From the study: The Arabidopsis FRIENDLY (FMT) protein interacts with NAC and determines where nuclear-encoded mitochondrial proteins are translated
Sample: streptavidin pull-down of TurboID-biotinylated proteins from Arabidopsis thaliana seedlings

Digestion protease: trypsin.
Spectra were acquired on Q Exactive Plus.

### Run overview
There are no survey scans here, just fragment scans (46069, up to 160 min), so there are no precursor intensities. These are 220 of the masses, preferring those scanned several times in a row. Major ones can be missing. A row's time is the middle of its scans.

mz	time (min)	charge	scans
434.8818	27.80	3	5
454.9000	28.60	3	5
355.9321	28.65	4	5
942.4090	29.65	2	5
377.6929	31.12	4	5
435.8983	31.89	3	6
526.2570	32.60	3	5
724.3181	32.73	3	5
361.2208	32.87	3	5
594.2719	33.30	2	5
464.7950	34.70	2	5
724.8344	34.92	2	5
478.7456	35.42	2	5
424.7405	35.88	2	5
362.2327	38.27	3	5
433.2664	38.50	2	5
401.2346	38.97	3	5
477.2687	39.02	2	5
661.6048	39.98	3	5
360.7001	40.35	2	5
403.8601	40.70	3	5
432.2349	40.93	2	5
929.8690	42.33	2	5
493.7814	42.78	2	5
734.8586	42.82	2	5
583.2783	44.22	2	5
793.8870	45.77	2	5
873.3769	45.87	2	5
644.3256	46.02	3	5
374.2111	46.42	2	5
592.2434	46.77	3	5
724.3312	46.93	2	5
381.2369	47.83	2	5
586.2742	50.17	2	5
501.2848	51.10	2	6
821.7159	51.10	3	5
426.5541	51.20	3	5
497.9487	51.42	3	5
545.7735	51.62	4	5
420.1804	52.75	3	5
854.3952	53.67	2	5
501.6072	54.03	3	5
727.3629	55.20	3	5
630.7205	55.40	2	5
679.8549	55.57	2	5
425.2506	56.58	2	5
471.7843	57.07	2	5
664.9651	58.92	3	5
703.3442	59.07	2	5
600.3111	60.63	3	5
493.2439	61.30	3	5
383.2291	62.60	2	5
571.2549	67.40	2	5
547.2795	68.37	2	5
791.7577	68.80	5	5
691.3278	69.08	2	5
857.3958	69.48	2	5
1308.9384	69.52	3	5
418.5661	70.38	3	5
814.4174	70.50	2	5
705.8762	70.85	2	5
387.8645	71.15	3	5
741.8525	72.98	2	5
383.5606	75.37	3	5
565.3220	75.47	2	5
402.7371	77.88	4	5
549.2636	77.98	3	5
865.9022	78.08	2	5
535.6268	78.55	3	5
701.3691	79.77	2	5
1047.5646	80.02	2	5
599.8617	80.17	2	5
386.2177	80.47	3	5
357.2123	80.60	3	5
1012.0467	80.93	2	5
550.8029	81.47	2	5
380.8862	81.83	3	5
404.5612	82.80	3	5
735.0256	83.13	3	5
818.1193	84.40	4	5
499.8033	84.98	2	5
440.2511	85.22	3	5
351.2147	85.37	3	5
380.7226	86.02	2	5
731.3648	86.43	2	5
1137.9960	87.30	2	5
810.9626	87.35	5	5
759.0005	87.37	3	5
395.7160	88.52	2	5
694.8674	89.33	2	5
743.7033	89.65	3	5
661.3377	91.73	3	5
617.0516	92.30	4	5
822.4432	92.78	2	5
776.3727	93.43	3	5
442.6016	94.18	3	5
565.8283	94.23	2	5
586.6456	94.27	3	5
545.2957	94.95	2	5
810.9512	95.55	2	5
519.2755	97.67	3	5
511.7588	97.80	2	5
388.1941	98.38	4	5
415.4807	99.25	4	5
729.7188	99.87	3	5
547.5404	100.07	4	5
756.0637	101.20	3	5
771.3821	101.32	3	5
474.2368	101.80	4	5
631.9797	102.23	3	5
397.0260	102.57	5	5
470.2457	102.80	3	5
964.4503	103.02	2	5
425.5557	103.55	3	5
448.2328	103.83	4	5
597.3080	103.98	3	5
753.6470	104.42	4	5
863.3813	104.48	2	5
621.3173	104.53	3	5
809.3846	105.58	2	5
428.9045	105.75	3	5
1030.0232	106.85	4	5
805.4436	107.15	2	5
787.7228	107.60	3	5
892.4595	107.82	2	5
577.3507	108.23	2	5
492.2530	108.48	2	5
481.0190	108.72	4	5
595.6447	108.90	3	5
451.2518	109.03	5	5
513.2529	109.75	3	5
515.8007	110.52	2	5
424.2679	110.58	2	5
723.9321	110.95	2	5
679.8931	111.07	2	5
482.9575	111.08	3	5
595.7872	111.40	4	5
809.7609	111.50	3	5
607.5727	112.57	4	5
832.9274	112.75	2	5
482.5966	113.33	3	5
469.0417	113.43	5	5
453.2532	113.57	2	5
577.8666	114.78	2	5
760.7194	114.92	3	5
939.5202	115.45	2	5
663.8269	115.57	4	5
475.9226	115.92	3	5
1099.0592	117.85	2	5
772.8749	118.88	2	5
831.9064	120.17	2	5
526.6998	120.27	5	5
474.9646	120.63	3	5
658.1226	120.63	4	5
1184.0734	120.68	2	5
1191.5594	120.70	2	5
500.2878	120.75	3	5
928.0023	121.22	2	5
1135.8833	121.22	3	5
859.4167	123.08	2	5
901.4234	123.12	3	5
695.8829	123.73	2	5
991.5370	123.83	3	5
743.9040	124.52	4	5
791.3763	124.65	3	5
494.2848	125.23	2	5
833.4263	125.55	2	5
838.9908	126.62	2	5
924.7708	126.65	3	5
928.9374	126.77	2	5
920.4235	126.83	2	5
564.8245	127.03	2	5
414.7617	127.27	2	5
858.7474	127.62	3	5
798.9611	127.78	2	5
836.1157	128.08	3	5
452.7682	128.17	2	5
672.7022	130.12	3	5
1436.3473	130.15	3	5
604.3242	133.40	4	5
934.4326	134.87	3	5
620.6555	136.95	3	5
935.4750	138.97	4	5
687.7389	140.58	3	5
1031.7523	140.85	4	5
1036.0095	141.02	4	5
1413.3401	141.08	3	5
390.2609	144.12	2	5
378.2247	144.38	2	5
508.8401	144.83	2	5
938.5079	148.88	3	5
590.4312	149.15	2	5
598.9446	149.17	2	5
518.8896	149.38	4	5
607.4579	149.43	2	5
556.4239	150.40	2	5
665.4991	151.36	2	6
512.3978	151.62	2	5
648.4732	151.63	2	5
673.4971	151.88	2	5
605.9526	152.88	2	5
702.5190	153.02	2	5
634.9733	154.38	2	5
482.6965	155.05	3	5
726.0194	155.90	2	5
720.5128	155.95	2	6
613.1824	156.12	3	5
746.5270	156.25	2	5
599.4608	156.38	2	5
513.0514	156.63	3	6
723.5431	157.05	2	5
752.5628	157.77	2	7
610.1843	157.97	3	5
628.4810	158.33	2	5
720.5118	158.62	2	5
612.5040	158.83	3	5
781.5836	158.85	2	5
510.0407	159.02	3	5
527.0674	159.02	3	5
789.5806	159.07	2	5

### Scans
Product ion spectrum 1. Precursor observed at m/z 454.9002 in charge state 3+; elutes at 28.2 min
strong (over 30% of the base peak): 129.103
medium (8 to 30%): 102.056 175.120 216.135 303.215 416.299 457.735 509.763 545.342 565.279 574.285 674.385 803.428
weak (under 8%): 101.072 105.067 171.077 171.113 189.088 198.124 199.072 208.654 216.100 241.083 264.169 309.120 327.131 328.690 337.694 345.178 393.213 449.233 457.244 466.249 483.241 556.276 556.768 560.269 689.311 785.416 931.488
Suggested sequence: SKESQEEEIKR
Probability correct: 0.99
Fragment annotation:
m/z 175.120: y1
m/z 303.215: y2
m/z 416.299: y3
m/z 208.654: y3^2+
m/z 545.342: y4
m/z 674.385: y5
m/z 337.694: y5^2+
m/z 803.428: y6
m/z 931.488: y7
m/z 466.249: y7^2+
m/z 509.763: y8^2+
m/z 574.285: y9^2+
m/z 216.135: b2
m/z 345.178: b3
m/z 560.269: b5
m/z 689.311: b6
m/z 264.169: y4-18^2+
m/z 328.690: y5-18^2+
m/z 785.416: y6-18
m/z 393.213: y6-18^2+
m/z 457.244: y7-18^2+
m/z 457.735: y7-17^2+
m/z 565.279: y9-18^2+
m/z 198.124: b2-18
m/z 216.100: int. SQ
m/z 101.072: imm. Q
m/z 102.056: imm. E

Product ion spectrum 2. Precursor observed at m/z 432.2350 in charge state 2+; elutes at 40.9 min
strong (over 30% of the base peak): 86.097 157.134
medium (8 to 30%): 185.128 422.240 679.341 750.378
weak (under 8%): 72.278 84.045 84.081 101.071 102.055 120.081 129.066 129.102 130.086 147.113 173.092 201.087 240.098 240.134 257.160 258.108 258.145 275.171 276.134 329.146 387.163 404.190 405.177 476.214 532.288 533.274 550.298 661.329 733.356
Suggested sequence: LAEQFQK
Probability correct: 0.99
Fragment annotation:
m/z 147.113: y1
m/z 275.171: y2
m/z 422.240: y3
m/z 550.298: y4
m/z 679.341: y5
m/z 750.378: y6
m/z 185.128: b2
m/z 129.102: y1-18
m/z 130.086: y1-17
m/z 257.160: y2-18
m/z 258.145: y2-17
m/z 532.288: y4-18
m/z 533.274: y4-17
m/z 661.329: y5-18
m/z 733.356: y6-17
m/z 157.134: a2
m/z 173.092: int. AE-28
m/z 201.087: int. AE
m/z 240.098: int. EQ-18
m/z 258.108: int. EQ
m/z 276.134: int. QF
m/z 329.146: int. AEQ
m/z 404.190: int. QFQ
m/z 405.177: int. EQF
m/z 476.214: int. AEQF
m/z 84.045: imm. E-18
m/z 84.081: imm. K-17
m/z 86.097: imm. L/I
m/z 101.071: imm. Q
m/z 102.055: imm. E
m/z 120.081: imm. F

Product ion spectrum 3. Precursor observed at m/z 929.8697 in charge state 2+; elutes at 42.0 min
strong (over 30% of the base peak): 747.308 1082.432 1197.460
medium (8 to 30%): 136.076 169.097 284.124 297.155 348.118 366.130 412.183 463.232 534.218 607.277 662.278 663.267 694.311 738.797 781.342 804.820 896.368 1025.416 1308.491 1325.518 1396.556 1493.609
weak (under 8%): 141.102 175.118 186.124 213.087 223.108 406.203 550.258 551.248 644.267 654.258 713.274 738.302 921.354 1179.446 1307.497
Suggested sequence: YSDPAQN(deam)GEDSSGSGGSSR
Probability correct: 0.99
Fragment annotation:
m/z 175.118: y1
m/z 406.203: y4
m/z 550.258: y6
m/z 607.277: y7
m/z 694.311: y8
m/z 781.342: y9
m/z 896.368: y10
m/z 1025.416: y11
m/z 1082.432: y12
m/z 1197.460: y13
m/z 1325.518: y14
m/z 663.267: y14^2+
m/z 1396.556: y15
m/z 1493.609: y16
m/z 747.308: y16^2+
m/z 804.820: y17^2+
m/z 366.130: b3
m/z 534.218: b5
m/z 662.278: b6
m/z 1179.446: y13-18
m/z 1307.497: y14-18
m/z 1308.491: y14-17
m/z 654.258: y14-18^2+
m/z 738.302: y16-18^2+
m/z 738.797: y16-17^2+
m/z 348.118: b3-18
m/z 644.267: b6-18
m/z 223.108: a2
m/z 921.354: precursor-17^2+
m/z 141.102: int. PA-28
m/z 169.097: int. PA
m/z 213.087: int. DP
m/z 284.124: int. DPA
m/z 297.155: int. PAQ
m/z 412.183: int. DPAQ
m/z 136.076: imm. Y

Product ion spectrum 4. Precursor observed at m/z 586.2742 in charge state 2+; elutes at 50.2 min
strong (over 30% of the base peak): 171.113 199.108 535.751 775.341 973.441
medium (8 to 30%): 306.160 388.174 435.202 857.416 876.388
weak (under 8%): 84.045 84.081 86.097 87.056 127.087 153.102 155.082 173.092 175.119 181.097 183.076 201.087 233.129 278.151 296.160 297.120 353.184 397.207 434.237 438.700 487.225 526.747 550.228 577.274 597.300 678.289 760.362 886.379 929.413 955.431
Suggested sequence: TPPTPQDEMR
Probability correct: 0.99
Fragment annotation:
m/z 175.119: y1
m/z 306.160: y2
m/z 435.202: y3
m/z 550.228: y4
m/z 678.289: y5
m/z 775.341: y6
m/z 388.174: y6^2+
m/z 876.388: y7
m/z 438.700: y7^2+
m/z 973.441: y8
m/z 487.225: y8^2+
m/z 535.751: y9^2+
m/z 199.108: b2
m/z 296.160: b3
m/z 397.207: b4
m/z 955.431: y8-18
m/z 526.747: y9-18^2+
m/z 181.097: b2-18
m/z 278.151: b3-18
m/z 171.113: a2
m/z 577.274: precursor-18^2+
m/z 84.045: imm. E-18

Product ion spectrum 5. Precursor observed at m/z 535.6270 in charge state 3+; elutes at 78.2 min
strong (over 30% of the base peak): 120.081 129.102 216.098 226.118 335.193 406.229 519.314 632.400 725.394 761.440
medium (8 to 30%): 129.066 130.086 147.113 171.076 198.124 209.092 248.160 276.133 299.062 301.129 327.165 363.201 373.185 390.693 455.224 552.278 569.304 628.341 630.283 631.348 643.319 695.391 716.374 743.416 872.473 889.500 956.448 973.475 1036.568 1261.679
Suggested sequence: TNKPQFQEIIASTK
Probability correct: 0.99
Fragment annotation:
m/z 147.113: y1
m/z 248.160: y2
m/z 335.193: y3
m/z 406.229: y4
m/z 519.314: y5
m/z 632.400: y6
m/z 761.440: y7
m/z 889.500: y8
m/z 1036.568: y9
m/z 1261.679: y11
m/z 631.348: y11^2+
m/z 695.391: y12^2+
m/z 216.098: b2
m/z 569.304: b5
m/z 716.374: b6
m/z 973.475: b8
m/z 129.102: y1-18
m/z 130.086: y1-17
m/z 872.473: y8-17
m/z 327.165: b3-17
m/z 552.278: b5-17
m/z 956.448: b8-17
m/z 198.124: int. PQ-28
m/z 226.118: int. PQ
m/z 276.133: int. QF
m/z 373.185: int. PQF
m/z 120.081: imm. F

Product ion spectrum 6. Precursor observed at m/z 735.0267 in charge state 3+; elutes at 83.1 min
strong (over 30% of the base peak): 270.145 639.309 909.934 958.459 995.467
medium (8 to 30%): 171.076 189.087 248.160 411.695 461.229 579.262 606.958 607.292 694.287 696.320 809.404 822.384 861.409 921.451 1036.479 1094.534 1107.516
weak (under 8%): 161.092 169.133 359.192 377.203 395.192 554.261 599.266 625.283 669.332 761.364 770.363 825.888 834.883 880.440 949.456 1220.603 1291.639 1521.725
Suggested sequence: STVPPAETEAIADVKDSDETK
Probability correct: 0.99
Fragment annotation:
m/z 248.160: y2
m/z 377.203: y3
m/z 579.262: y5
m/z 694.287: y6
m/z 822.384: y7
m/z 411.695: y7^2+
m/z 921.451: y8
m/z 461.229: y8^2+
m/z 1036.479: y9
m/z 1107.516: y10
m/z 554.261: y10^2+
m/z 1220.603: y11
m/z 1291.639: y12
m/z 1521.725: y14
m/z 761.364: y14^2+
m/z 825.888: y15^2+
m/z 861.409: y16^2+
m/z 909.934: y17^2+
m/z 958.459: y18^2+
m/z 639.309: y18^3+
m/z 189.087: b2
m/z 359.192: y3-18
m/z 949.456: y18-18^2+
m/z 171.076: b2-18
m/z 270.145: b3-18
m/z 161.092: a2
m/z 395.192: int. PPAE
m/z 599.266: int. PAETEA
m/z 625.283: int. PPAETE

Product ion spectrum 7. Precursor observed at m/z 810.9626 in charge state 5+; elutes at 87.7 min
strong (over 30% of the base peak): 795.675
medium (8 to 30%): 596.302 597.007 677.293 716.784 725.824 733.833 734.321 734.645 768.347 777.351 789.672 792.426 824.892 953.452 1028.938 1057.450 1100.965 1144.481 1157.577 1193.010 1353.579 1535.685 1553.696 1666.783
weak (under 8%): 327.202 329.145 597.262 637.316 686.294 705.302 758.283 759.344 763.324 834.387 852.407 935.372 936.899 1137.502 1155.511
Suggested sequence: KPTPGDPVDDDTDLSIPSSGPSGSYDHSASDTNTTSHHR
Probability correct: 0.90
Fragment annotation:
m/z 637.316: y5
m/z 852.407: y7
m/z 953.452: y8
m/z 1155.511: y10
m/z 725.824: y13^2+
m/z 936.899: y17^2+
m/z 1028.938: y19^2+
m/z 686.294: y19^3+
m/z 1057.450: y20^2+
m/z 705.302: y20^3+
m/z 1100.965: y21^2+
m/z 1144.481: y22^2+
m/z 763.324: y22^3+
m/z 1193.010: y23^2+
m/z 795.675: y23^3+
m/z 327.202: b3
m/z 596.302: b6
m/z 792.426: b8
m/z 1137.502: b11
m/z 1353.579: b13
m/z 677.293: b13^2+
m/z 733.833: b14^2+
m/z 1553.696: b15
m/z 777.351: b15^2+
m/z 1666.783: b16
m/z 1535.685: b15-18
m/z 768.347: b15-18^2+
m/z 824.892: b16-18^2+
m/z 329.145: int. PSSG

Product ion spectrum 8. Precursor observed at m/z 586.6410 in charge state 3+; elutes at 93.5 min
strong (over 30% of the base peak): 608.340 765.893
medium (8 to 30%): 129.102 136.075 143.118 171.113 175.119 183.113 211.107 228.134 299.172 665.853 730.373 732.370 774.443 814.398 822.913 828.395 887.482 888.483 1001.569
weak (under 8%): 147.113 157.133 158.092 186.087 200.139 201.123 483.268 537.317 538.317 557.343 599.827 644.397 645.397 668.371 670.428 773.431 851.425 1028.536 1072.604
Suggested sequence: INAEDPFKGFRPGPGR
Probability correct: 0.90
Fragment annotation:
m/z 175.119: y1
m/z 483.268: y5
m/z 608.340: y11^2+
m/z 665.853: y12^2+
m/z 730.373: y13^2+
m/z 765.893: y14^2+
m/z 822.913: y15^2+
m/z 228.134: b2
m/z 299.172: b3
m/z 158.092: y1-17
m/z 599.827: y11-17^2+
m/z 814.398: y15-17^2+
m/z 211.107: b2-17
m/z 200.139: a2
m/z 186.087: int. NA

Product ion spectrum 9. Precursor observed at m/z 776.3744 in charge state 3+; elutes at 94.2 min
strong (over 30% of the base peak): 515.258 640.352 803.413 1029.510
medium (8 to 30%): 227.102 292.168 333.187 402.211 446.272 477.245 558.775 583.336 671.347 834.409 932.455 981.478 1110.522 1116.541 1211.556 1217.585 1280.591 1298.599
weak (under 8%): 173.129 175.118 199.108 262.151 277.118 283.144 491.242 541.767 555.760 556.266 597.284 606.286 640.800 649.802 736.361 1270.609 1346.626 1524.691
Suggested sequence: RKEQEYFETSPEYGHLASR
Probability correct: 0.99
Fragment annotation:
m/z 175.118: y1
m/z 262.151: y2
m/z 333.187: y3
m/z 446.272: y4
m/z 583.336: y5
m/z 292.168: y5^2+
m/z 640.352: y6
m/z 803.413: y7
m/z 402.211: y7^2+
m/z 932.455: y8
m/z 1029.510: y9
m/z 515.258: y9^2+
m/z 1116.541: y10
m/z 558.775: y10^2+
m/z 1217.585: y11
m/z 1346.626: y12
m/z 671.347: b5
m/z 834.409: b6
m/z 981.478: b7
m/z 491.242: b7^2+
m/z 1110.522: b8
m/z 555.760: b8^2+
m/z 1211.556: b9
m/z 606.286: b9^2+
m/z 1298.599: b10
m/z 649.802: b10^2+
m/z 1524.691: b12
m/z 597.284: b9-18^2+
m/z 1280.591: b10-18
m/z 640.800: b10-18^2+
m/z 1270.609: a10
m/z 199.108: int. PE-28
m/z 227.102: int. PE
m/z 277.118: int. FE
m/z 556.266: b8^2+ M+1

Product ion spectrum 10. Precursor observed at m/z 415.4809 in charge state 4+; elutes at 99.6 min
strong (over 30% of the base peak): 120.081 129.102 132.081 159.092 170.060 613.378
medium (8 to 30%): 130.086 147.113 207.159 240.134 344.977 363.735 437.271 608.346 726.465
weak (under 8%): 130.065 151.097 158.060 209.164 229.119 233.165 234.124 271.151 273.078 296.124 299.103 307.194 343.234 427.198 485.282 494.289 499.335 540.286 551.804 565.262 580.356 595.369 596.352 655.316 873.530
Suggested sequence: WEKLDNFINRPVK
Probability correct: 0.99
Fragment annotation:
m/z 147.113: y1
m/z 343.234: y3
m/z 499.335: y4
m/z 613.378: y5
m/z 307.194: y5^2+
m/z 726.465: y6
m/z 363.735: y6^2+
m/z 873.530: y7
m/z 437.271: y7^2+
m/z 494.289: y8^2+
m/z 551.804: y9^2+
m/z 608.346: y10^2+
m/z 129.102: y1-18
m/z 130.086: y1-17
m/z 596.352: y5-17
m/z 427.198: b3-17
m/z 540.286: b4-17
m/z 229.119: int. LD
m/z 271.151: int. NR
m/z 120.081: imm. F
m/z 159.092: imm. W

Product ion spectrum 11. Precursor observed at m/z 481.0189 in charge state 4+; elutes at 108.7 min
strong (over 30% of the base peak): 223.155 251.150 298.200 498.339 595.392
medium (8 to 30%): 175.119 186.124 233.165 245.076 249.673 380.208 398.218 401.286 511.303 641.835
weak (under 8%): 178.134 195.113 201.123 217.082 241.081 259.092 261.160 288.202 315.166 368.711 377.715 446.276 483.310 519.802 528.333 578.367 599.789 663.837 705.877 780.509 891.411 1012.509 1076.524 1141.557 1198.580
Suggested sequence: HLFLKDEEEGKPPLLR
Probability correct: 0.99
Fragment annotation:
m/z 175.119: y1
m/z 288.202: y2
m/z 401.286: y3
m/z 498.339: y4
m/z 249.673: y4^2+
m/z 595.392: y5
m/z 298.200: y5^2+
m/z 780.509: y7
m/z 519.802: y9^2+
m/z 641.835: y11^2+
m/z 705.877: y12^2+
m/z 251.150: b2
m/z 398.218: b3
m/z 511.303: b4
m/z 377.715: b6^2+
m/z 1012.509: b8
m/z 1141.557: b9
m/z 1198.580: b10
m/z 599.789: b10^2+
m/z 663.837: b11^2+
m/z 578.367: y5-17
m/z 446.276: y8-18^2+
m/z 380.208: b3-18
m/z 368.711: b6-18^2+
m/z 223.155: a2
m/z 483.310: a4
m/z 186.124: int. GK
m/z 195.113: int. PP
m/z 217.082: int. DE-28
m/z 233.165: int. LF-28
m/z 241.081: int. EE-18
m/z 245.076: int. DE
m/z 259.092: int. EE
m/z 261.160: int. LF
m/z 315.166: int. EGK

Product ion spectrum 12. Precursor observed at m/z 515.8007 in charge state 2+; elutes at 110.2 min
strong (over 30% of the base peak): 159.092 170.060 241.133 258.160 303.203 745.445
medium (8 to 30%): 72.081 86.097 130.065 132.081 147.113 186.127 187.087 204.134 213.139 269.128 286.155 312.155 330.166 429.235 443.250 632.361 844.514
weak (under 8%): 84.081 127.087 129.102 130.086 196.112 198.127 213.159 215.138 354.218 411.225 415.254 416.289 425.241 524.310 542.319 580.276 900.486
Suggested sequence: WVIDTIVGK
Probability correct: 0.99
Fragment annotation:
m/z 147.113: y1
m/z 204.134: y2
m/z 303.203: y3
m/z 416.289: y4
m/z 632.361: y6
m/z 745.445: y7
m/z 844.514: y8
m/z 286.155: b2
m/z 129.102: y1-18
m/z 130.086: y1-17
m/z 258.160: a2
m/z 213.159: int. VI
m/z 215.138: int. TI
m/z 312.155: int. IDT-18
m/z 330.166: int. IDT
m/z 429.235: int. VIDT
m/z 443.250: int. IDTI
m/z 72.081: imm. V
m/z 84.081: imm. K-17
m/z 86.097: imm. L/I
m/z 159.092: imm. W

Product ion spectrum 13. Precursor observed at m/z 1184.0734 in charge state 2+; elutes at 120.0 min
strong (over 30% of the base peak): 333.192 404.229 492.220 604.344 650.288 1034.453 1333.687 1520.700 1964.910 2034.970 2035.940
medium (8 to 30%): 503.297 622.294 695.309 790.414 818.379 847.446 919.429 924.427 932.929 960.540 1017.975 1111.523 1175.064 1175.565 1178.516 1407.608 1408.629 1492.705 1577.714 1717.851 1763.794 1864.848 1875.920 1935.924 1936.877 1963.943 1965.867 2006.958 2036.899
Suggested sequence: GRYDSAPATDGSGTALGWTVAWK
Probability correct: 0.99
Fragment annotation:
m/z 333.192: y2
m/z 404.229: y3
m/z 503.297: y4
m/z 604.344: y5
m/z 847.446: y7
m/z 960.540: y8
m/z 1333.687: y13
m/z 1717.851: y17
m/z 1875.920: y19
m/z 492.220: b4
m/z 650.288: b6
m/z 818.379: b8
m/z 919.429: b9
m/z 1034.453: b10
m/z 1178.516: b12
m/z 1407.608: b15
m/z 1520.700: b16
m/z 1577.714: b17
m/z 1763.794: b18
m/z 1864.848: b19
m/z 932.929: b19^2+
m/z 2034.970: b21
m/z 1017.975: b21^2+
m/z 695.309: b15-18^2+
m/z 622.294: a6
m/z 1492.705: a16
m/z 2006.958: a21
m/z 1175.064: precursor-18^2+
m/z 1175.565: precursor-17^2+

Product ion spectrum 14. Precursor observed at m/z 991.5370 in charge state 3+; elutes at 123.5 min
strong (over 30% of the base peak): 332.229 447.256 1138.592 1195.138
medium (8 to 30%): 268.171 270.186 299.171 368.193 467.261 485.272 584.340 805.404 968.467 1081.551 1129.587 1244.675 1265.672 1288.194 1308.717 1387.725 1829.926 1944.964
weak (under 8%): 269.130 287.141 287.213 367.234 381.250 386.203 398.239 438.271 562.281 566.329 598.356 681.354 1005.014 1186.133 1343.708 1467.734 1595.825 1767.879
Suggested sequence: VVAQSVLPGILQGDKSDALLYGSVDN(deam)GKK
Probability correct: 0.99
Fragment annotation:
m/z 332.229: y3
m/z 447.256: y4
m/z 562.281: y5
m/z 805.404: y8
m/z 968.467: y9
m/z 1081.551: y10
m/z 1265.672: y12
m/z 1467.734: y14
m/z 1595.825: y15
m/z 1767.879: y17
m/z 1005.014: y19^2+
m/z 1138.592: y22^2+
m/z 1195.138: y23^2+
m/z 1244.675: y24^2+
m/z 1288.194: y25^2+
m/z 1387.725: y27^2+
m/z 398.239: b4
m/z 485.272: b5
m/z 584.340: b6
m/z 1129.587: y22-18^2+
m/z 1186.133: y23-18^2+
m/z 1343.708: y26-17^2+
m/z 467.261: b5-18
m/z 566.329: b6-18
m/z 299.171: int. VAQ
m/z 367.234: int. VLPG
m/z 381.250: int. LPGI
m/z 386.203: int. VAQS

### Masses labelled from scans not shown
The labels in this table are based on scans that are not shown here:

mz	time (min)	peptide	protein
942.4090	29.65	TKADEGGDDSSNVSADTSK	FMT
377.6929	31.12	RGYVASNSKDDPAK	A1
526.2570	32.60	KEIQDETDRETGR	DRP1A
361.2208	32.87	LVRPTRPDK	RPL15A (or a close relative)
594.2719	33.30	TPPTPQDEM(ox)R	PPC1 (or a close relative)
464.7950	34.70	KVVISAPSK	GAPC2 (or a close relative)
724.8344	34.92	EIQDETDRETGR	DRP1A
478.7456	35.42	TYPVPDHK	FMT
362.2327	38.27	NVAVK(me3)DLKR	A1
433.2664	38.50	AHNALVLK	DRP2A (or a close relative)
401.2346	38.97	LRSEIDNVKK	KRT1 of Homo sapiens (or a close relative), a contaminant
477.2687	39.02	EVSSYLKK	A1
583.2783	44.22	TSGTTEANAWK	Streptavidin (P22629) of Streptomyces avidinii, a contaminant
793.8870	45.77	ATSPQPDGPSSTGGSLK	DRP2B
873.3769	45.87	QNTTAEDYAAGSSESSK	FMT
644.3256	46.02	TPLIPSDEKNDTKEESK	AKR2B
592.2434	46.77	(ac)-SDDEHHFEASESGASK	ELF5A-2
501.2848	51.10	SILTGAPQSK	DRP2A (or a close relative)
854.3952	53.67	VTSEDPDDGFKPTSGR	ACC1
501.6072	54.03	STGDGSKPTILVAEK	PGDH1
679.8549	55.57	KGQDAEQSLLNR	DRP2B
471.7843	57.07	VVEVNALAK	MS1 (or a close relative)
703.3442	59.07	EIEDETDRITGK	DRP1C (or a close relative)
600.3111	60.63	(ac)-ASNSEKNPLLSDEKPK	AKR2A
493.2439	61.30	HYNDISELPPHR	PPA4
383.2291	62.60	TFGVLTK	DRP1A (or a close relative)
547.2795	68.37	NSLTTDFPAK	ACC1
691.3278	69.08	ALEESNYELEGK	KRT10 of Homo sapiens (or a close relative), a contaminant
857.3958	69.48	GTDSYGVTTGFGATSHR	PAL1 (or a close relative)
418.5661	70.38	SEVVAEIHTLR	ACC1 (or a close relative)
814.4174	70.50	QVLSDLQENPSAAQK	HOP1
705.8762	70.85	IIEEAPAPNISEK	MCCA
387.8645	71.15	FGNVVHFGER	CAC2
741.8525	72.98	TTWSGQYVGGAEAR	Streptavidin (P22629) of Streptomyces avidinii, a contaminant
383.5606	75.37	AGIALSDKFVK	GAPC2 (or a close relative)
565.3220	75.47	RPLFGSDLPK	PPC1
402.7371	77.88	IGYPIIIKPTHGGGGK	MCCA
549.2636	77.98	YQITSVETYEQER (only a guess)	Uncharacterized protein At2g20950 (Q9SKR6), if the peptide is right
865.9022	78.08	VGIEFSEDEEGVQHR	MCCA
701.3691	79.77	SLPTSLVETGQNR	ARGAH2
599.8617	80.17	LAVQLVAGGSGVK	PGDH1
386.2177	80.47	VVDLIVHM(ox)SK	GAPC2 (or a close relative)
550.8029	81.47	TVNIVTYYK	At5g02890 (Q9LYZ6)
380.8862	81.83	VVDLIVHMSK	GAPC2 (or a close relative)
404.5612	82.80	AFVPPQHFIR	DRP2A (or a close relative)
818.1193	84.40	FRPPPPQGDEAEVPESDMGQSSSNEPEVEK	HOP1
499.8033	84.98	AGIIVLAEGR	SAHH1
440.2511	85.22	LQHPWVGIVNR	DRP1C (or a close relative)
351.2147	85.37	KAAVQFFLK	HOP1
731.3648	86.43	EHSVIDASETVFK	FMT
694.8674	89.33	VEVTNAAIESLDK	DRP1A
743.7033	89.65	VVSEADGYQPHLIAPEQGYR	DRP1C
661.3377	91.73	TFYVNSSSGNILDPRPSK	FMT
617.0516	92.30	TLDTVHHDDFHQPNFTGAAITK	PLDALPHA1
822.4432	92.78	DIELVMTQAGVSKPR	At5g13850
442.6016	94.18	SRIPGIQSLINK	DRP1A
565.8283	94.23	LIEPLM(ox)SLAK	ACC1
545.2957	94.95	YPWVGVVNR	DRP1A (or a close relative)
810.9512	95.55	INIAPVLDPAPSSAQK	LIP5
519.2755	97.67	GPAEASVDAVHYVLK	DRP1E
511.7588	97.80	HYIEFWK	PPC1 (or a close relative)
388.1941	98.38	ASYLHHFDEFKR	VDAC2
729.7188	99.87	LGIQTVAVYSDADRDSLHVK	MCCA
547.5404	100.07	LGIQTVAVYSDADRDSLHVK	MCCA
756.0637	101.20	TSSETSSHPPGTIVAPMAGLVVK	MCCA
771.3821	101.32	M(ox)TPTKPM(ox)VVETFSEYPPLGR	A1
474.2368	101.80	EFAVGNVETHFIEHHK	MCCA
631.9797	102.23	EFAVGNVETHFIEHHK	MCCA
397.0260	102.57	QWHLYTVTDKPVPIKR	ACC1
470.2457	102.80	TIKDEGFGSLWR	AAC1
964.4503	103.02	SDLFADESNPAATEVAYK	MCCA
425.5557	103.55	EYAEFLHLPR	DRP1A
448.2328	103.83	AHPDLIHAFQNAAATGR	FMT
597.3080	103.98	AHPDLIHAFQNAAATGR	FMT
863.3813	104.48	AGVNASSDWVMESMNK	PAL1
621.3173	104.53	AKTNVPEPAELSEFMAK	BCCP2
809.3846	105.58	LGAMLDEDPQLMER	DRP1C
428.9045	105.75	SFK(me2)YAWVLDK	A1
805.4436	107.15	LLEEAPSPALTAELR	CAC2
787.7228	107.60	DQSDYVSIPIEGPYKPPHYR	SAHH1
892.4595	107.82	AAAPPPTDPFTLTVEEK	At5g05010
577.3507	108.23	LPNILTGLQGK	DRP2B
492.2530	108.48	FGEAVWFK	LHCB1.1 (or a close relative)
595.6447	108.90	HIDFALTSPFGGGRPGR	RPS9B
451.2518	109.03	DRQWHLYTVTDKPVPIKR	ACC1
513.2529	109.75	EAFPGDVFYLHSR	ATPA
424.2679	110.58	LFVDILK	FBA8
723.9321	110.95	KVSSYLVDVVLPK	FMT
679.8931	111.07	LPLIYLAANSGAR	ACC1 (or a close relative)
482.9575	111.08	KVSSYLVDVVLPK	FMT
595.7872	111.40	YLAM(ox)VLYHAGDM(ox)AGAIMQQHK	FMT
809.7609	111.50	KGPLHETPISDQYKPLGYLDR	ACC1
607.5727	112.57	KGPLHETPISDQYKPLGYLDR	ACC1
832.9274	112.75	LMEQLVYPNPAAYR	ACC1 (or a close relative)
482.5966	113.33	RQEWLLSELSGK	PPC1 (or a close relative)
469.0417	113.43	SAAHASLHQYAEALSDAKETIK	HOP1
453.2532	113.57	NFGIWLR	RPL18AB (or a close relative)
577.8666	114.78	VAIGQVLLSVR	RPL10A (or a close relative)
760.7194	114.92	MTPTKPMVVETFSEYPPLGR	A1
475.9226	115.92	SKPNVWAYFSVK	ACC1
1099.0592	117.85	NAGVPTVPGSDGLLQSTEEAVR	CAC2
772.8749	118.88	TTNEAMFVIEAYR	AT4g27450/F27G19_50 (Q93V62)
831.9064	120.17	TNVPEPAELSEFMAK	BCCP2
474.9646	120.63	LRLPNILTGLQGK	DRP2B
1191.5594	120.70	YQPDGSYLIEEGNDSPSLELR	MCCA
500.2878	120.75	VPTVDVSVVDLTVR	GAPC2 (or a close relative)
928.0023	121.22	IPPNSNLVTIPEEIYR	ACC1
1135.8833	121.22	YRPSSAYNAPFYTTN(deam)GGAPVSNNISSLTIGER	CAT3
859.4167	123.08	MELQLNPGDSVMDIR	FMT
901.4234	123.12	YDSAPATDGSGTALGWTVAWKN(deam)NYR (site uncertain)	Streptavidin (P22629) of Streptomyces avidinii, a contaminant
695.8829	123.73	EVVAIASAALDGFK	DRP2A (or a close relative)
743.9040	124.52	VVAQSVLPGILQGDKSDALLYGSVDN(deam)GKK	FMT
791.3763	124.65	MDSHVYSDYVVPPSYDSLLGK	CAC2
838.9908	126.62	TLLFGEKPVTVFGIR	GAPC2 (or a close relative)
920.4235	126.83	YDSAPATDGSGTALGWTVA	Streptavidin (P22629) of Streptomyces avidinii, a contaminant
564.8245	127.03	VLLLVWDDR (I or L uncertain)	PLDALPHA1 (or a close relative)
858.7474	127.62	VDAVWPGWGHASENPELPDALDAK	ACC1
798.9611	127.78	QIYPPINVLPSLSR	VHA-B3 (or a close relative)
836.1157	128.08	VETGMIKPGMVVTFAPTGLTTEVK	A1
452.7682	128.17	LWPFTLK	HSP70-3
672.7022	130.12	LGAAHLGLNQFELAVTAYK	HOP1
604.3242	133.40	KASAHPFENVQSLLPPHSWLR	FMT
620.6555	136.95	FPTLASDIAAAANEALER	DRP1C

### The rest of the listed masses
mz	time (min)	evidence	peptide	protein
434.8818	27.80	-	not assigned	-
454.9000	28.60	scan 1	SKESQEEEIKR	WDL4
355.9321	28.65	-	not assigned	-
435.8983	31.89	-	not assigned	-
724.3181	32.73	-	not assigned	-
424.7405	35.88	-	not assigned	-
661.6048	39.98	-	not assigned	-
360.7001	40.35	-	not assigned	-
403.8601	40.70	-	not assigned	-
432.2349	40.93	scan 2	LAEQFQK	At1g73230 (or a close relative)
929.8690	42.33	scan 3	YSDPAQN(deam)GEDSSGSGGSSR	DRP2B
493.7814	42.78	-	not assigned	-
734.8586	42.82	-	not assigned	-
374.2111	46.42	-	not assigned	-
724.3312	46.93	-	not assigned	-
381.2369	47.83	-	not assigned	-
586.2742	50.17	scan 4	TPPTPQDEMR	PPC1 (or a close relative)
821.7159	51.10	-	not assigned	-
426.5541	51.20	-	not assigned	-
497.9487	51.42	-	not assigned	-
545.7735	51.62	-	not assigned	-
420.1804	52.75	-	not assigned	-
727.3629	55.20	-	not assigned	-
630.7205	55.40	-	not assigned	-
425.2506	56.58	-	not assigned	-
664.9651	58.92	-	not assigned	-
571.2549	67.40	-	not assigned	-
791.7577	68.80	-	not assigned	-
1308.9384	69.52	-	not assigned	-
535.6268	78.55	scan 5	TNKPQFQEIIASTK	atpA
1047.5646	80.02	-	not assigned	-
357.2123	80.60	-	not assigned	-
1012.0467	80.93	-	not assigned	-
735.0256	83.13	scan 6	STVPPAETEAIADVKDSDETK	BLP1
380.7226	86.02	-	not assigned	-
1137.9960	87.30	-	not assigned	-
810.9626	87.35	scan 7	KPTPGDPVDDDTDLSIPSSGPSGSYDHSASDTNTTSHHR	LIP5
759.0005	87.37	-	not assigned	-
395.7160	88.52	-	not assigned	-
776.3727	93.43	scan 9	RKEQEYFETSPEYGHLASR	DRP1C
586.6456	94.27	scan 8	INAEDPFKGFRPGPGR	CAC2
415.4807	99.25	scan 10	WEKLDNFINRPVK	birA of Escherichia coli, a contaminant
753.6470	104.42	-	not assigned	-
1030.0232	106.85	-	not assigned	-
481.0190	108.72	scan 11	HLFLKDEEEGKPPLLR	DUF676 domain-containing protein (A0A178UMN7)
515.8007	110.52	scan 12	WVIDTIVGK	ACC1 (or a close relative)
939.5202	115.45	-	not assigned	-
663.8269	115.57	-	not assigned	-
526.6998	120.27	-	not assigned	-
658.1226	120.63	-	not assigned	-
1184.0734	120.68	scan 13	GRYDSAPATDGSGTALGWTVAWK	Streptavidin (P22629) of Streptomyces avidinii, a contaminant
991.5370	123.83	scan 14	VVAQSVLPGILQGDKSDALLYGSVDN(deam)GKK	FMT
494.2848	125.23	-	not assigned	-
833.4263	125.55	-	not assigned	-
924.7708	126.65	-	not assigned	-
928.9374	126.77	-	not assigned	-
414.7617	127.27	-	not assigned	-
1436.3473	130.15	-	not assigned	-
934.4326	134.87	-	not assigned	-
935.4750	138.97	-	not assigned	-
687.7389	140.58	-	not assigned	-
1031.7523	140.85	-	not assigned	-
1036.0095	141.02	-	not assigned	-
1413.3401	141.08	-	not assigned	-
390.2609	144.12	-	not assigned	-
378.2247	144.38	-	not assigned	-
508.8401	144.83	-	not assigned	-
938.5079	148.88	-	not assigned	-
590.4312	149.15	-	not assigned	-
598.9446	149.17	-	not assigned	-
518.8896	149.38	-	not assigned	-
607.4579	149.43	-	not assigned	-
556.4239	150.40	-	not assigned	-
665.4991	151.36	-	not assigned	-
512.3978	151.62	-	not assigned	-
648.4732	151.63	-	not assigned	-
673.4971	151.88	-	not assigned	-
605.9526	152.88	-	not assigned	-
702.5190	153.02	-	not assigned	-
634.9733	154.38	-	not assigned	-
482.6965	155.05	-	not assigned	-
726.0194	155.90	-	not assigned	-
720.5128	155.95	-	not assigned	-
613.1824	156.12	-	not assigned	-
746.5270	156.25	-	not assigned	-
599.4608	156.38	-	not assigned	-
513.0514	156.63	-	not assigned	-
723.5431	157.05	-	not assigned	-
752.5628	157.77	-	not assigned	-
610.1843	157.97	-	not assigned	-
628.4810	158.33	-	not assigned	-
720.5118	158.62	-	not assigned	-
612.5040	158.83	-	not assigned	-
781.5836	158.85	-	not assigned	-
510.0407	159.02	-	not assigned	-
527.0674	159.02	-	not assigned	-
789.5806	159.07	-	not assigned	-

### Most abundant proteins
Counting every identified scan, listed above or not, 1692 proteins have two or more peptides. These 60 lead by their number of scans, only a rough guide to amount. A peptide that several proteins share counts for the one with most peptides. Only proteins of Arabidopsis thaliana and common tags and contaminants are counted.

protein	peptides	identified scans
Streptavidin (P22629, Streptomyces avidinii), a common contaminant	69	1582
Acetyl-CoA carboxylase 1 (ACC1, Q38970)	187	860
Clustered mitochondria protein (FMT, F4J5S1)	147	848
Hsp70-Hsp90 organizing protein 1 (HOP1, Q9LNB6)	75	424
Dynamin-2A (DRP2A, Q9SE83)	85	397
Phragmoplastin DRP1A (DRP1A, P42697)	85	388
Methylcrotonoyl-CoA carboxylase subunit alpha, mitochondrial (MCCA, Q42523)	49	305
Phragmoplastin DRP1C (DRP1C, Q8LF21)	64	280
Glyceraldehyde-3-phosphate dehydrogenase GAPC2, cytosolic (GAPC2, Q9FX54)	43	271
Phospholipase D alpha 1 (PLDALPHA1, Q38882)	53	225
Phenylalanine ammonia-lyase 1 (PAL1, P35510)	42	196
Biotin carboxylase, chloroplastic (CAC2, O04983)	39	195
AT3g56130/F18O21_90 (BLP3, Q93W03)	34	194
Dynamin-2B (DRP2B, Q9LQ55)	36	179
Elongation factor 1-alpha 1 (A1, P0DH99)	30	171
Phosphoenolpyruvate carboxylase 1 (PPC1, Q9MAH0)	59	168
Bifunctional ligase/repressor BirA (birA, P06709, Escherichia coli), a common contaminant	24	167
Biotin carboxyl carrier protein of acetyl-CoA carboxylase 1, chloroplastic (BCCP1, Q42533)	17	165
Heat shock 70 kDa protein 1 (HSP70-1, P22953)	43	155
Is a member of the PF|00364 Biotin-requiring enzymes family (BLP1, Q8VZ68)	34	151
Protein REDUCED CHLOROPLAST COVERAGE 1 (REC1, F4HS99)	66	150
Phragmoplastin DRP1E (DRP1E, Q9FNX5)	39	123
Enhancer of mRNA-decapping protein 4 (VCS, Q9LTT8)	44	118
Probable phosphoinositide phosphatase SAC9 (SAC9, Q7XZU0)	49	112
5-methyltetrahydropteroyltriglutamate--homocysteine methyltransferase 1 (MS1, O50008)	38	110
Methylcrotonoyl-CoA carboxylase beta chain, mitochondrial (MCCB, Q9LDD8)	30	104
Ankyrin repeat domain-containing protein 2B (AKR2B, Q29Q26)	25	102
Biotin carboxyl carrier protein of acetyl-CoA carboxylase 2, chloroplastic (BCCP2, Q9LLC1)	9	101
Fructose-bisphosphate aldolase 8, cytosolic (FBA8, Q9LF98)	26	96
ADP,ATP carrier protein 1, mitochondrial (AAC1, P31167)	25	95
Catalase-3 (CAT3, Q42547)	25	91
V-type proton ATPase subunit B3 (VHA-B3, Q8W4E2) (or a close relative)	25	89
Protein ESSENTIAL FOR POTEXVIRUS ACCUMULATION 1 (EXA1, Q9FMM3)	41	87
Keratin, type II cytoskeletal 1 (KRT1, P04264, Homo sapiens), a common contaminant	37	85
GYF domain-containing protein (At1g24300, F4I983)	44	84
Translocase of chloroplast 159, chloroplastic (TOC159, O81283)	48	83
Adenosylhomocysteinase 1 (SAHH1, O23255)	24	83
Flavin-containing monooxygenase FMO GS-OX-like 2 (At1g12200, Q9FWW9)	25	82
Pantothenate kinase 2 (PANK2, Q8L5Y9)	36	79
Low-temperature-induced 78 kDa protein (RD29A, Q06738)	34	79
Nascent polypeptide-associated complex subunit alpha-like protein 4 (At4g10480, Q9SZY1)	15	77
Clathrin heavy chain 1 (CHC1, Q0WNJ6)	44	76
V-type proton ATPase catalytic subunit A (VHA-A, O23654)	32	76
Protein DNA-DAMAGE INDUCIBLE 1 (DDI1, Q1EBV4)	23	74
Eukaryotic initiation factor 4A-1 (EIF4A1, P41376)	22	74
ATP synthase subunit alpha, chloroplastic (atpA, P56757)	18	74
Lipoxygenase 2, chloroplastic (LOX2, P38418)	34	73
Transcription regulator (NOT1, F4HVV6)	50	72
Ankyrin repeat domain-containing protein 2A (AKR2A, Q9SAR5)	12	71
Trypsin (P00761, Sus scrofa), a common contaminant	12	71
Heat shock 70 kDa protein BIP1 (BIP1, Q9LKR3)	26	69
Heat shock protein 90-2 (HSP90-2, P55737)	35	67
Phosphoenolpyruvate carboxylase 2 (PPC2, Q5GM68)	28	67
Actin-7 (ACT7, P53492)	19	67
Large ribosomal subunit protein uL3z (ARP1, P17094)	26	65
Phenylalanine ammonia-lyase 2 (PAL2, P45724)	20	65
Ribulose bisphosphate carboxylase/oxygenase activase, chloroplastic (RCA, P10896)	23	63
Tubulin beta-3 chain (TUBB3, Q9ASR0)	20	62
Similarity to heat shock protein (Q9FND5)	47	61
Nodulin-related protein 2 (At1g13930, Q9XI93)	13	60